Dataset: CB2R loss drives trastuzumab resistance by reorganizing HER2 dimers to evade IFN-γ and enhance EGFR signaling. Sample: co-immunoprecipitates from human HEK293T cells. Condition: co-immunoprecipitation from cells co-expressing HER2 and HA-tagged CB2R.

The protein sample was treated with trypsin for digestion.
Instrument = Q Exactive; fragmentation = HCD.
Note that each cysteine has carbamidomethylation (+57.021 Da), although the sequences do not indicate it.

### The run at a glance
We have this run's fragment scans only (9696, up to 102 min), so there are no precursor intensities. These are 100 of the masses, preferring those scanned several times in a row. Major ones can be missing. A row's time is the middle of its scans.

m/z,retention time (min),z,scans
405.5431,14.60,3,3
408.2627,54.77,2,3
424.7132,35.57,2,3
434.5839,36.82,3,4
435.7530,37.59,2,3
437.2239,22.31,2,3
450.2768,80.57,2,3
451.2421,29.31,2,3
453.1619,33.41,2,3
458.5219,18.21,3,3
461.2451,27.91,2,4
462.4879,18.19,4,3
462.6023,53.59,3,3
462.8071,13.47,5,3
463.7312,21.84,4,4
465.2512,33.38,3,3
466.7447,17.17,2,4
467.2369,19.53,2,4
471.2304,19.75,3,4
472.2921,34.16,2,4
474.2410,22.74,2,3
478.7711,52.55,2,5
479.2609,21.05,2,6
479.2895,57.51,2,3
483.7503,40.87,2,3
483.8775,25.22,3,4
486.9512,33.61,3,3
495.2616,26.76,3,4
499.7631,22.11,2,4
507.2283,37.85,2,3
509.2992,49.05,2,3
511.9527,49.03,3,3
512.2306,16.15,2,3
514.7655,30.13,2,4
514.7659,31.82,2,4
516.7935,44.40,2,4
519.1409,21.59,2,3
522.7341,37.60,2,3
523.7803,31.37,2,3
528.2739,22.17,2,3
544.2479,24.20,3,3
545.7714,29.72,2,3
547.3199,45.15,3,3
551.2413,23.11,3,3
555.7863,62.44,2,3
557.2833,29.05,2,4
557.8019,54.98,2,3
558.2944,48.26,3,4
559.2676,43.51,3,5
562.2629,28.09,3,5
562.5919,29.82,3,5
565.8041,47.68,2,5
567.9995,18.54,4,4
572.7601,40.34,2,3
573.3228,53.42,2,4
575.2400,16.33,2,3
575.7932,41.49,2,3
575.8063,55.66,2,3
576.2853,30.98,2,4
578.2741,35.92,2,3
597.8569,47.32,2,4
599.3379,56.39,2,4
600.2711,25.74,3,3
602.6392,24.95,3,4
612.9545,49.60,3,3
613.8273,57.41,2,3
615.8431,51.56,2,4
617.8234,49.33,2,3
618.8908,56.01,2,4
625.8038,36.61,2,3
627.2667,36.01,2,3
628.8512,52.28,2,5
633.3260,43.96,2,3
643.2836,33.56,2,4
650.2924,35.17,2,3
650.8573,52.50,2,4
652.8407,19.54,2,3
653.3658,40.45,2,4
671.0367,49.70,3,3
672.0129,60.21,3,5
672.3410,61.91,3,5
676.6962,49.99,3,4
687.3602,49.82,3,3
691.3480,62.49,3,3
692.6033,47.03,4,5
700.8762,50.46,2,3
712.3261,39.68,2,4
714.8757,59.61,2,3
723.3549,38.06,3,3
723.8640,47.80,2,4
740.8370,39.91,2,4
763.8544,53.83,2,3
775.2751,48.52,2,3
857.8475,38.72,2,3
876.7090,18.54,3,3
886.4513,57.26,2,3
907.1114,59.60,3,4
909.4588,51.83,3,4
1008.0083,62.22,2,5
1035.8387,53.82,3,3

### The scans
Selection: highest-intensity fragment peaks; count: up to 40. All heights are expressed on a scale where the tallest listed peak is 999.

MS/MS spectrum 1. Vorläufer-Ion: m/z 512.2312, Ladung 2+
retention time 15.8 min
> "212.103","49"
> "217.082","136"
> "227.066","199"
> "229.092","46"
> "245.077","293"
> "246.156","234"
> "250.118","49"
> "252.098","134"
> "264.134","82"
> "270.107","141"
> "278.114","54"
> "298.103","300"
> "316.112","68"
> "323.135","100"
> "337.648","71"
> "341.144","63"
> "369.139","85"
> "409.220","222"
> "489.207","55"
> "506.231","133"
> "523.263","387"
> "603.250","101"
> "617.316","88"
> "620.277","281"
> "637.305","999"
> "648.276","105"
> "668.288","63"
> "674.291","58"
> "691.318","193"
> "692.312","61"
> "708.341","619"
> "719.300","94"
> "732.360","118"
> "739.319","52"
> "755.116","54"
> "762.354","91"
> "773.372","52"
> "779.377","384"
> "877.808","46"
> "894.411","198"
Marked peaks: 246.156 y2, 409.220 y3, 523.263 y4, 637.305 y5, 708.341 y6, 779.377 y7, 894.411 y8, 245.077 b2, 316.112 b3, 506.231 y4-17, 620.277 y5-17, 691.318 y6-17, 762.354 y7-17, 227.066 b2-18, 298.103 b3-18, 369.139 b4-18, 217.082 a2, 229.092 internal-NN, 250.118 internal-NY-28, 278.114 internal-NY
Possible sequences: {"EDAANNYAR": "secure, 99%"}

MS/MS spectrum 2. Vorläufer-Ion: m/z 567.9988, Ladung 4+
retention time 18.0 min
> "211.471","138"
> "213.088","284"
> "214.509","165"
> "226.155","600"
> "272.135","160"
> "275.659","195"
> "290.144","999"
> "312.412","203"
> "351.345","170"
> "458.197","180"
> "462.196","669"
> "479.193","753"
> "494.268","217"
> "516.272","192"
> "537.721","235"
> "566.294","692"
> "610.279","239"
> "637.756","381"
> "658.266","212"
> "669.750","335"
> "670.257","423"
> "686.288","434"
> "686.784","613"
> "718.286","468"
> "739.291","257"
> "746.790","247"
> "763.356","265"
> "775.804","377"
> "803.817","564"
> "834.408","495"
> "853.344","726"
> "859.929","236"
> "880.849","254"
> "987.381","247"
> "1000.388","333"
Marked peaks: 290.144 y2, 462.196 y4, 739.291 y6, 853.344 y8, 1000.388 y9, 669.750 y13(2+), 718.286 y14(2+), 479.193 y14(3+), 746.790 y15(2+), 803.817 y17(2+), 880.849 y19(2+), 658.266 y21(3+), 566.294 b6, 834.408 b10, 272.135 y2-18, 637.756 y13-64(2+), 686.288 y14-64(2+), 213.088 internal-PD, 226.155 internal-PK, 670.257 y13(2+) M+1, 686.784 y14-64(2+) M+1
Possible sequences: {"APKPDGPGGGPGGSHM[Oxidation]GGNYGDDR": "secure, 99%"}

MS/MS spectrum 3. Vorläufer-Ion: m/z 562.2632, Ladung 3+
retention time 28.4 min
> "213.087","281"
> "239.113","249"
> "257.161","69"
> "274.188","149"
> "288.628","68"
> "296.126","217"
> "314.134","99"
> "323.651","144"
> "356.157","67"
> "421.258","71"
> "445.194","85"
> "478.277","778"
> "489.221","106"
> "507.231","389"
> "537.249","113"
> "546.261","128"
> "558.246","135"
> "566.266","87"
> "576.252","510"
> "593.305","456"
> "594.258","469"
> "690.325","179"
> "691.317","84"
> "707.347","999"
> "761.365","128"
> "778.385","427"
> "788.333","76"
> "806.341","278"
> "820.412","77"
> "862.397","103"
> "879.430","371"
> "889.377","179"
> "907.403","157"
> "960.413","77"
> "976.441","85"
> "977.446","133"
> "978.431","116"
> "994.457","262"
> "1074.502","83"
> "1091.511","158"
Marked peaks: 274.188 y2, 421.258 y3, 478.277 y4, 593.305 y5, 707.347 y6, 778.385 y7, 879.430 y8, 994.457 y9, 1091.511 y10, 546.261 y10(2+), 239.113 b2, 507.231 b5, 594.258 b6, 691.317 b7, 806.341 b8, 907.403 b9, 978.431 b10, 257.161 y2-17, 690.325 y6-17, 761.365 y7-17, 862.397 y8-17, 976.441 y9-18, 537.249 y10-18(2+), 489.221 b5-18, 576.252 b6-18, 288.628 b6-18(2+), 788.333 b8-18, 889.377 b9-18, 445.194 b9-18(2+), 960.413 b10-18, 566.266 a6, 213.087 internal-PD, 296.126 internal-PDT-18, 314.134 internal-PDT, 356.157 internal-GPNS
Possible sequences: {"HTGPNSPDTANDGFVR": "secure, 99%"}

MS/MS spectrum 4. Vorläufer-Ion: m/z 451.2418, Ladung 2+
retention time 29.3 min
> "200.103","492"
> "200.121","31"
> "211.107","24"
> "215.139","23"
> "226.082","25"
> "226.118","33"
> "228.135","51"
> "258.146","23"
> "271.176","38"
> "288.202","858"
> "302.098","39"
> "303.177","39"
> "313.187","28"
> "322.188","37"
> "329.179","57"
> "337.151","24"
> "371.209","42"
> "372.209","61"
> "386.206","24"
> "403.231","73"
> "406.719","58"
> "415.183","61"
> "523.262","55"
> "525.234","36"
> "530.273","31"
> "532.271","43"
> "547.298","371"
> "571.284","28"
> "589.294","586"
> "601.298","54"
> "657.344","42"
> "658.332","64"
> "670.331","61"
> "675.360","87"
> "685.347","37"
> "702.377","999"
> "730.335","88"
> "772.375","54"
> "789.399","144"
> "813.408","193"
Marked peaks: 288.202 y2, 403.231 y3, 532.271 y4, 589.294 y5, 702.377 y6, 200.103 b2, 313.187 b3, 271.176 y2-17, 386.206 y3-17, 571.284 y5-18, 685.347 y6-17, 813.408 y7-17, 406.719 y7-18(2+), 302.098 internal-GED, 415.183 internal-LGED
Possible sequences: {"AQLGEDIR": "secure, 99%"}

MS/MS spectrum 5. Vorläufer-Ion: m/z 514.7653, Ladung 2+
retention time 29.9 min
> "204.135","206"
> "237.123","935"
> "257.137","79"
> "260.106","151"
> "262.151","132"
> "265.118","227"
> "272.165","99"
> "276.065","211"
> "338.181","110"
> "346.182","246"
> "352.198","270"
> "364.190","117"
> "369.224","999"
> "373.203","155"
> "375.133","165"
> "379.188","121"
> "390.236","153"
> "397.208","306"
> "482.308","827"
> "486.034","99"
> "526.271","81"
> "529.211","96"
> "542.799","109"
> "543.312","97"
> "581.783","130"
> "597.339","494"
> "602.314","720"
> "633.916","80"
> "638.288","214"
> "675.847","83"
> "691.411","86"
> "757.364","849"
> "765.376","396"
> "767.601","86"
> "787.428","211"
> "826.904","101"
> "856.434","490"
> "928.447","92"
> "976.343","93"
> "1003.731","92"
Marked peaks: 369.224 y3, 482.308 y4, 597.339 y5, 379.188 y6(2+), 856.434 y7, 272.165 b3, 757.364 b7, 352.198 y3-17, 529.211 b5-18, 260.106 internal-VC, 276.065 internal-CD, 375.133 internal-VCD
Possible sequences: {"TAVCDIPPR": "secure, 99%"}

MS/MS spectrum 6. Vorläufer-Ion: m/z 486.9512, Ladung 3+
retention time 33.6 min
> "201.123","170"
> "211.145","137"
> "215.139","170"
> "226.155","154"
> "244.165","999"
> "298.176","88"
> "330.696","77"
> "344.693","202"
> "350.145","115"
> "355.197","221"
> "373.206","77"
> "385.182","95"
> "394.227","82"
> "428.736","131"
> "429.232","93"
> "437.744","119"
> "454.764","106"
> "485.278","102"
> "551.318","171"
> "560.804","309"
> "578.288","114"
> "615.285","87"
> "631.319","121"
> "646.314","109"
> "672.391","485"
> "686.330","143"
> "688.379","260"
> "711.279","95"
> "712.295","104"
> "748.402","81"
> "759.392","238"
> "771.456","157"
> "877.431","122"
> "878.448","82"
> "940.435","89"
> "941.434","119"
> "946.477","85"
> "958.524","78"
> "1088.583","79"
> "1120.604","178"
Marked peaks: 244.165 y2, 373.206 y3, 672.391 y6, 771.456 y7, 454.764 y8(2+), 1120.604 y10, 560.804 y10(2+), 226.155 b2, 551.318 b5, 688.379 b6, 344.693 b6(2+), 394.227 b7(2+), 437.744 b8(2+), 355.197 y3-18, 428.736 b8-18(2+), 429.232 b8-17(2+), 485.278 b9-18(2+), 201.123 internal-SI, 211.145 internal-PL, 350.145 internal-PDH
Possible sequences: {"KPLPDHVSIVEPK": "secure, 98%"}

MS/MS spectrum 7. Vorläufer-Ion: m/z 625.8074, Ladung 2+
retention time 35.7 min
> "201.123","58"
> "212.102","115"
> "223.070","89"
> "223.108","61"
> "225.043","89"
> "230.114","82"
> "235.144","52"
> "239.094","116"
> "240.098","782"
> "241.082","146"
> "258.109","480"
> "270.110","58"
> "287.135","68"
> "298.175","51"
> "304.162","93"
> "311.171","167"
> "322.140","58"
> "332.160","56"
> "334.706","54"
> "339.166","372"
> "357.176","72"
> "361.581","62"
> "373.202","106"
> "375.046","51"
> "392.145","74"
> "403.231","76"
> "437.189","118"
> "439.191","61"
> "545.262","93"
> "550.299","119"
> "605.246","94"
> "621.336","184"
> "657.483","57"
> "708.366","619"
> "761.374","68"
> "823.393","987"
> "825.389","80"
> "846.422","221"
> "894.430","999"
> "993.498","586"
Marked peaks: 304.162 y2, 403.231 y3, 550.299 y4, 621.336 y5, 311.171 y5(2+), 708.366 y6, 823.393 y7, 894.430 y8, 993.498 y9, 258.109 b2, 357.176 b3, 287.135 y2-17, 240.098 b2-18, 241.082 b2-17, 339.166 b3-18, 230.114 a2
Possible sequences: {"EQVAN[Deamidated]SAFVER": "secure, 99%"}

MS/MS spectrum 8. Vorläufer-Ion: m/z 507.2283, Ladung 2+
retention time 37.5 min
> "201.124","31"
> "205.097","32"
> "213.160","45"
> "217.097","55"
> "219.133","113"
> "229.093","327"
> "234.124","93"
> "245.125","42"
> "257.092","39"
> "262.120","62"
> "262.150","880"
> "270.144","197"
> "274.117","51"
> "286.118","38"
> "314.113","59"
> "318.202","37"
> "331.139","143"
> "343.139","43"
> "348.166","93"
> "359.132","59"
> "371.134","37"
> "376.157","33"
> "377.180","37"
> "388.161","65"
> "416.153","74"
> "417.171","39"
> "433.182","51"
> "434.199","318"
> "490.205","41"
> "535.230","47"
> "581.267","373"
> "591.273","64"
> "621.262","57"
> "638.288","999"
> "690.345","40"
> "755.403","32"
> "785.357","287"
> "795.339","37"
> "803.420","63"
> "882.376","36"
Marked peaks: 262.150 y2, 377.180 y3, 434.199 y4, 581.267 y5, 638.288 y6, 785.357 y7, 229.093 b3, 376.157 b4, 433.182 b5, 245.125 y2-17, 417.171 y4-17, 621.262 y6-17, 882.376 y8-17, 359.132 b4-17, 416.153 b5-17, 348.166 a4, 205.097 internal-FG, 234.124 internal-NF-28, 262.120 internal-NF
Possible sequences: {"GGNFGFGDSR": "secure, 99%"}

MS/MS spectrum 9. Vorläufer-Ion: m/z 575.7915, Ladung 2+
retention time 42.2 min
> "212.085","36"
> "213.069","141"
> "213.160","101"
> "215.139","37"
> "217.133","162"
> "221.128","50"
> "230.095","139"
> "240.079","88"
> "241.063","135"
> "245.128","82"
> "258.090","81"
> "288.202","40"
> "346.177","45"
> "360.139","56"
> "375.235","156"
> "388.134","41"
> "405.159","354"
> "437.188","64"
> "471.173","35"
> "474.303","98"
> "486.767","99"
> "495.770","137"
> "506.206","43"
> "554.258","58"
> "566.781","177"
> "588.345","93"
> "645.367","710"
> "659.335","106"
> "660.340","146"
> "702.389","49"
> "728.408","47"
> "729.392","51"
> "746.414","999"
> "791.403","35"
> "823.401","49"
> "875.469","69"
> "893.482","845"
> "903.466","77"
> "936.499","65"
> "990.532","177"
Marked peaks: 288.202 y2, 375.235 y3, 474.303 y4, 588.345 y5, 645.367 y6, 746.414 y7, 893.482 y8, 990.532 y9, 495.770 y9(2+), 258.090 b2, 405.159 b3, 506.206 b4, 728.408 y7-18, 729.392 y7-17, 875.469 y8-18, 486.767 y9-18(2+), 240.079 b2-18, 230.095 a2, 566.781 prec-18(2+), 217.133 internal-PF-28, 245.128 internal-PF, 346.177 internal-PFT
Possible sequences: {"CPFTGNVSIR": "secure, 99%"}

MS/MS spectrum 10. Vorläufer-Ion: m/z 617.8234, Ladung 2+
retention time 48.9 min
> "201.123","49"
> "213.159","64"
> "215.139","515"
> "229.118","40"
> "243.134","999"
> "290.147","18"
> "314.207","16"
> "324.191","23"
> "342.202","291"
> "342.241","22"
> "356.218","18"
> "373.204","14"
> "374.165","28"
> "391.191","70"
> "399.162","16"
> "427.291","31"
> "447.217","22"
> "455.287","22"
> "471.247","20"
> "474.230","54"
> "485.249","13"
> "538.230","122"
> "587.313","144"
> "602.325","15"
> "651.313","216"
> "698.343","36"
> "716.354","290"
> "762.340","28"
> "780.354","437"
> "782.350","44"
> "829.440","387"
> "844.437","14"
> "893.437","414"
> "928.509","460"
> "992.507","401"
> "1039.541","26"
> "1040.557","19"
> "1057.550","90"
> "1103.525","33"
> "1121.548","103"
Marked peaks: 290.147 y2, 391.191 y3, 538.230 y4, 651.313 y5, 780.354 y6, 893.437 y7, 447.217 y7(2+), 992.507 y8, 1121.548 y9, 243.134 b2, 342.202 b3, 455.287 b4, 844.437 b7, 374.165 y3-17, 474.230 y4-64, 587.313 y5-64, 716.354 y6-64, 762.340 y6-18, 829.440 y7-64, 928.509 y8-64, 1057.550 y9-64, 1103.525 y9-18, 324.191 b3-18, 215.139 a2, 314.207 a3, 427.291 a4, 201.123 internal-EV-28, 213.159 internal-VI, 229.118 internal-EV, 356.218 internal-IEI, 471.247 internal-EVIE
Possible sequences: {"IEVIEIM[Oxidation]TDR": "secure, 99%"}

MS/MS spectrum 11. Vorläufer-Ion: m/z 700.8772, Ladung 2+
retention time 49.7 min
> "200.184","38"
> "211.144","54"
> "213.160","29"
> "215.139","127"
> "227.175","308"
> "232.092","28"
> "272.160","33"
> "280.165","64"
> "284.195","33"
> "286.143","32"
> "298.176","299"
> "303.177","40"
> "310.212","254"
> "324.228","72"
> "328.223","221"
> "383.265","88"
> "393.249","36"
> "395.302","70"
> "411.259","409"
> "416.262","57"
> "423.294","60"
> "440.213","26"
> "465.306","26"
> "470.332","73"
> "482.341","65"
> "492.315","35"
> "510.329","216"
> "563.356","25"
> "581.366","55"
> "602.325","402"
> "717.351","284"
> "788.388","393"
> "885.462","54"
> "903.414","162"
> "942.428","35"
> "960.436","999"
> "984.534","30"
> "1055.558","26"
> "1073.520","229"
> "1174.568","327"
Marked peaks: 303.177 y2, 416.262 y3, 602.325 y5, 717.351 y6, 788.388 y7, 903.414 y8, 960.436 y9, 1073.520 y10, 1174.568 y11, 227.175 b2, 328.223 b3, 942.428 y9-18, 310.212 b3-18, 423.294 b4-18, 215.139 internal-LT, 272.160 internal-TIG
Possible sequences: {"LLTIGDAN[Deamidated]GEIQR": "secure, 99%"}

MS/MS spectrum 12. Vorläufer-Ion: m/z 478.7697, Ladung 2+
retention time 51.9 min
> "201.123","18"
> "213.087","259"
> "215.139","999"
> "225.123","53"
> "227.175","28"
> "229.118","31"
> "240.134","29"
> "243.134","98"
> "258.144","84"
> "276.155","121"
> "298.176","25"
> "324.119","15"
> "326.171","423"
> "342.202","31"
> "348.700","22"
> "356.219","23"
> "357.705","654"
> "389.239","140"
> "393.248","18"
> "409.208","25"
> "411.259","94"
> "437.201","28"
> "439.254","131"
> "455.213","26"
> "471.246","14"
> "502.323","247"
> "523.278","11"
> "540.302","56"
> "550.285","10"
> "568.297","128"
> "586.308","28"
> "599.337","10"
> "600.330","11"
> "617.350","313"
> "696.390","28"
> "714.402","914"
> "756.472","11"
Marked peaks: 276.155 y2, 389.239 y3, 502.323 y4, 617.350 y5, 714.402 y6, 357.705 y6(2+), 243.134 b2, 455.213 b4, 568.297 b5, 258.144 y2-18, 599.337 y5-18, 696.390 y6-18, 348.700 y6-18(2+), 225.123 b2-18, 437.201 b4-18, 550.285 b5-18, 215.139 a2, 540.302 a5, 201.123 internal-DL-28, 213.087 internal-PD, 227.175 internal-LL, 229.118 internal-DL, 326.171 internal-IPD, 342.202 internal-DLL, 356.219 internal-LLE, 439.254 internal-IPDL, 471.246 internal-DLLE
Possible sequences: {"EIPDLLEK": "secure, 99%"}

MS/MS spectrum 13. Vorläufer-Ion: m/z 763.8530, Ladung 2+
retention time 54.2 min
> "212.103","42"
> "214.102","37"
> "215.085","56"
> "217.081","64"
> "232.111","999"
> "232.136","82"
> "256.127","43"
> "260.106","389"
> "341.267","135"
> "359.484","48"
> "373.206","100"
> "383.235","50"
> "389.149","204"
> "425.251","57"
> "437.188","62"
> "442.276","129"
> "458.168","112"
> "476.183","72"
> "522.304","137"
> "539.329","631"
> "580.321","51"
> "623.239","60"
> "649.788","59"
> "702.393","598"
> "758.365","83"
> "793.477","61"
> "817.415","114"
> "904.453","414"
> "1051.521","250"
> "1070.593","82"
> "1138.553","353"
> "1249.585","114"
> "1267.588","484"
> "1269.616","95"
Marked peaks: 442.276 y4, 539.329 y5, 702.393 y6, 817.415 y7, 904.453 y8, 1051.521 y9, 1138.553 y10, 1267.588 y11, 260.106 b2, 389.149 b3, 476.183 b4, 425.251 y4-17, 522.304 y5-17, 1249.585 y11-18, 458.168 b4-18, 232.111 a2, 217.081 internal-ES
Possible sequences: {"CVESFSDYPPLGR": "secure, 99%"}

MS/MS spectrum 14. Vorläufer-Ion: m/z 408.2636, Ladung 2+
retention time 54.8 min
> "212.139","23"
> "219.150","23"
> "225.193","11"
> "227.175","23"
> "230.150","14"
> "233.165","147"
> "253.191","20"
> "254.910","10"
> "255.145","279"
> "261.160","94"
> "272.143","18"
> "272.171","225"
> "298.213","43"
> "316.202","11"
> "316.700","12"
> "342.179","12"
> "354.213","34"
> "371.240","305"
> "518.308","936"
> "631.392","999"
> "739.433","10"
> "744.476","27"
Marked peaks: 272.171 y2, 371.240 y3, 518.308 y4, 631.392 y5, 316.202 y5(2+), 744.476 y6, 298.213 b3, 255.145 y2-17, 354.213 y3-17, 227.175 internal-LL, 233.165 internal-LF-28, 261.160 internal-LF
Possible sequences: {"ALLFVPR": "secure, 99%"}

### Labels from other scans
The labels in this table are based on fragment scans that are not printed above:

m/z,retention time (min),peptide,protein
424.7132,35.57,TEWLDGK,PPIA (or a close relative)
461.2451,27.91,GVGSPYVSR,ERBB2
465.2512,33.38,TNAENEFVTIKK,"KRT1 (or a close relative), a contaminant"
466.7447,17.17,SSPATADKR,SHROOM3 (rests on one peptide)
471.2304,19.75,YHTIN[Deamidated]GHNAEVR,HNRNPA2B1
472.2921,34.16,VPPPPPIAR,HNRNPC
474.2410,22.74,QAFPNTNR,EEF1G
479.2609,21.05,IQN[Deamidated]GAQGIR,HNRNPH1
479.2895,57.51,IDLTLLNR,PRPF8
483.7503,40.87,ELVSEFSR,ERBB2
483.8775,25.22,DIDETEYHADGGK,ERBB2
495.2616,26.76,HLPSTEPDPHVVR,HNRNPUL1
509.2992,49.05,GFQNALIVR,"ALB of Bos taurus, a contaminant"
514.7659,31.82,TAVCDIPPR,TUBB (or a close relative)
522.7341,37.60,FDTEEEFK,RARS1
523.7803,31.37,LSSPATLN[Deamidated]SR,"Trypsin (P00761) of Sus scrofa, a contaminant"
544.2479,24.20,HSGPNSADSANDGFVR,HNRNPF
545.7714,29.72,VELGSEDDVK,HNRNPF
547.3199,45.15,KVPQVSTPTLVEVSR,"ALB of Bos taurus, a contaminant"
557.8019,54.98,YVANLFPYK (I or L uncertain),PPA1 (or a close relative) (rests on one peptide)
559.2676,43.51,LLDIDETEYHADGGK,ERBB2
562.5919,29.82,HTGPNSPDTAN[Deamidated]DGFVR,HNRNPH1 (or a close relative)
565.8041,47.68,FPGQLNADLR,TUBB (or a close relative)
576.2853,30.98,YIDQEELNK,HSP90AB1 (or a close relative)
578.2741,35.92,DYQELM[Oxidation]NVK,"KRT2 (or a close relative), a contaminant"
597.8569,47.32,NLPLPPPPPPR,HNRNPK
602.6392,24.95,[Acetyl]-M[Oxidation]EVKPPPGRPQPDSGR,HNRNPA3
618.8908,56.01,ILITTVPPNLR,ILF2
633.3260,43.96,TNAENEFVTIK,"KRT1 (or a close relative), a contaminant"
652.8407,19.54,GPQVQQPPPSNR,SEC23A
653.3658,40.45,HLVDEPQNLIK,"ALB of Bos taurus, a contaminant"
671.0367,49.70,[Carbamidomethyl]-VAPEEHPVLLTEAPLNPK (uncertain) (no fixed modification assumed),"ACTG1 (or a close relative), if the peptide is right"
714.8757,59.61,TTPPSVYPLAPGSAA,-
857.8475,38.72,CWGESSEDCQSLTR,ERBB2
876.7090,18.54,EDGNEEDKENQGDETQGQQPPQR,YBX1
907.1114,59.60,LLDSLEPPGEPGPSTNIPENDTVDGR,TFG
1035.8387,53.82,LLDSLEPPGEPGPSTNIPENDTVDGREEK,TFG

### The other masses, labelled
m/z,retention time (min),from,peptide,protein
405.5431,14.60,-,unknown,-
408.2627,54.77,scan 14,ALLFVPR,HSP90AA1 (or a close relative)
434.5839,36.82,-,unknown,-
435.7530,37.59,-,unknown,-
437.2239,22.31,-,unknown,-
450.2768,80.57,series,"probably an ethoxylated polymer, one of a series 44.026 Da apart in neutral mass",-
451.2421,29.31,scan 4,AQLGEDIR,TFG
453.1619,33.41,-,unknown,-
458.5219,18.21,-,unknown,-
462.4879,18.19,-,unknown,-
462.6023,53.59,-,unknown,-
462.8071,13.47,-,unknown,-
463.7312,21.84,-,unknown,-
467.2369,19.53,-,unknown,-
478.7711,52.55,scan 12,EIPDLLEK,ERBB2 (or a close relative)
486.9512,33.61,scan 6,KPLPDHVSIVEPK,RPS3
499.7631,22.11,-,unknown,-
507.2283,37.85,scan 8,GGNFGFGDSR,HNRNPA2B1
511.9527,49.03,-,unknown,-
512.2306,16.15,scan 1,EDAANNYAR,TUBA1B (or a close relative)
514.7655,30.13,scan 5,TAVCDIPPR,TUBB (or a close relative)
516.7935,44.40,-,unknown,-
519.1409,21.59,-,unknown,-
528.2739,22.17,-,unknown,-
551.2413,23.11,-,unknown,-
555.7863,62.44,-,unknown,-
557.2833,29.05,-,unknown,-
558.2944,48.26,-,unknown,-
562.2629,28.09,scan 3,HTGPNSPDTANDGFVR,HNRNPH1 (or a close relative)
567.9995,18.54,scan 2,APKPDGPGGGPGGSHM[Oxidation]GGNYGDDR,FUS
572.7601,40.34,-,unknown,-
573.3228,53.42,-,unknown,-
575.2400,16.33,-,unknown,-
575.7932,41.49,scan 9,CPFTGNVSIR,RPS11
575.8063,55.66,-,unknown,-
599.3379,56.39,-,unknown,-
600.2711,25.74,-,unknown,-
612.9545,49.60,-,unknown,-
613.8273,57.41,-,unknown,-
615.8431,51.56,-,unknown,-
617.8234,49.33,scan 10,IEVIEIM[Oxidation]TDR,HNRNPA1 (or a close relative)
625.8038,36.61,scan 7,EQVAN[Deamidated]SAFVER,HSP90AB1 (or a close relative)
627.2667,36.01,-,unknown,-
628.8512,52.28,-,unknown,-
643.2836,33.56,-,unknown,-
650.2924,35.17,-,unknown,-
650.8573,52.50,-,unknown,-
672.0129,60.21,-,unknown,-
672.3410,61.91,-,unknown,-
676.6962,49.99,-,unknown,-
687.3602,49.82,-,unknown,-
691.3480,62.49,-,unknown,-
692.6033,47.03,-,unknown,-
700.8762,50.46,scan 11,LLTIGDAN[Deamidated]GEIQR,CARM1
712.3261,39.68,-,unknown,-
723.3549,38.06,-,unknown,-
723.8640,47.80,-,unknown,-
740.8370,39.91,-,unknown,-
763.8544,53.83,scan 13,CVESFSDYPPLGR,EEF1A1 (or a close relative)
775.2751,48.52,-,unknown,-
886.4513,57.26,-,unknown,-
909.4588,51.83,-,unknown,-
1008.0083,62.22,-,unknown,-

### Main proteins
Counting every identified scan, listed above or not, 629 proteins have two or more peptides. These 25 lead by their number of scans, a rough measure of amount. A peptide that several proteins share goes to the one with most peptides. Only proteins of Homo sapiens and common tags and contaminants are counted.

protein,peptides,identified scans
"Albumin (ALB, P02769, Bos taurus), a common contaminant",68,113
"Receptor tyrosine-protein kinase erbB-2 (ERBB2, P04626)",50,101
"Keratin, type II cytoskeletal 1 (KRT1, P04264), a common contaminant",47,81
"ATP-dependent RNA helicase DDX3X (DDX3X, O00571)",40,67
"Keratin, type I cytoskeletal 10 (KRT10, P13645), a common contaminant",37,60
"Heterogeneous nuclear ribonucleoprotein H (HNRNPH1, P31943)",20,60
"Heterogeneous nuclear ribonucleoproteins A2/B1 (HNRNPA2B1, P22626)",22,56
"Keratin, type II cytoskeletal 2 epidermal (KRT2, P35908), a common contaminant",35,48
"Heat shock protein HSP 90-beta (HSP90AB1, P08238)",31,44
"Tubulin beta chain (TUBB, P07437)",21,40
"Keratin, type I cytoskeletal 9 (KRT9, P35527), a common contaminant",24,39
"Heat shock 70 kDa protein 1A (HSPA1A, P0DMV8)",21,37
"Stress-70 protein, mitochondrial (HSPA9, P38646)",22,36
"Elongation factor 1-alpha 1 (EEF1A1, P68104) (or a close relative)",20,35
"Heterogeneous nuclear ribonucleoprotein U-like protein 1 (HNRNPUL1, Q9BUJ2)",23,33
"Actin, cytoplasmic 2 (ACTG1, P63261) (or a close relative)",18,33
"Tubulin alpha-1B chain (TUBA1B, P68363) (or a close relative)",22,31
"DNA-dependent protein kinase catalytic subunit (PRKDC, P78527)",30,30
"Protein transport protein Sec23A (SEC23A, Q15436)",24,30
"Elongation factor 2 (EEF2, P13639)",20,29
"Probable ATP-dependent RNA helicase DDX5 (DDX5, P17844)",20,28
"Heat shock cognate 71 kDa protein (HSPA8, P11142)",15,28
"Glycogen debranching enzyme (AGL, P35573)",26,27
"RNA-binding protein FUS (FUS, P35637)",14,27
"Protein transport protein Sec24C (SEC24C, P53992)",20,23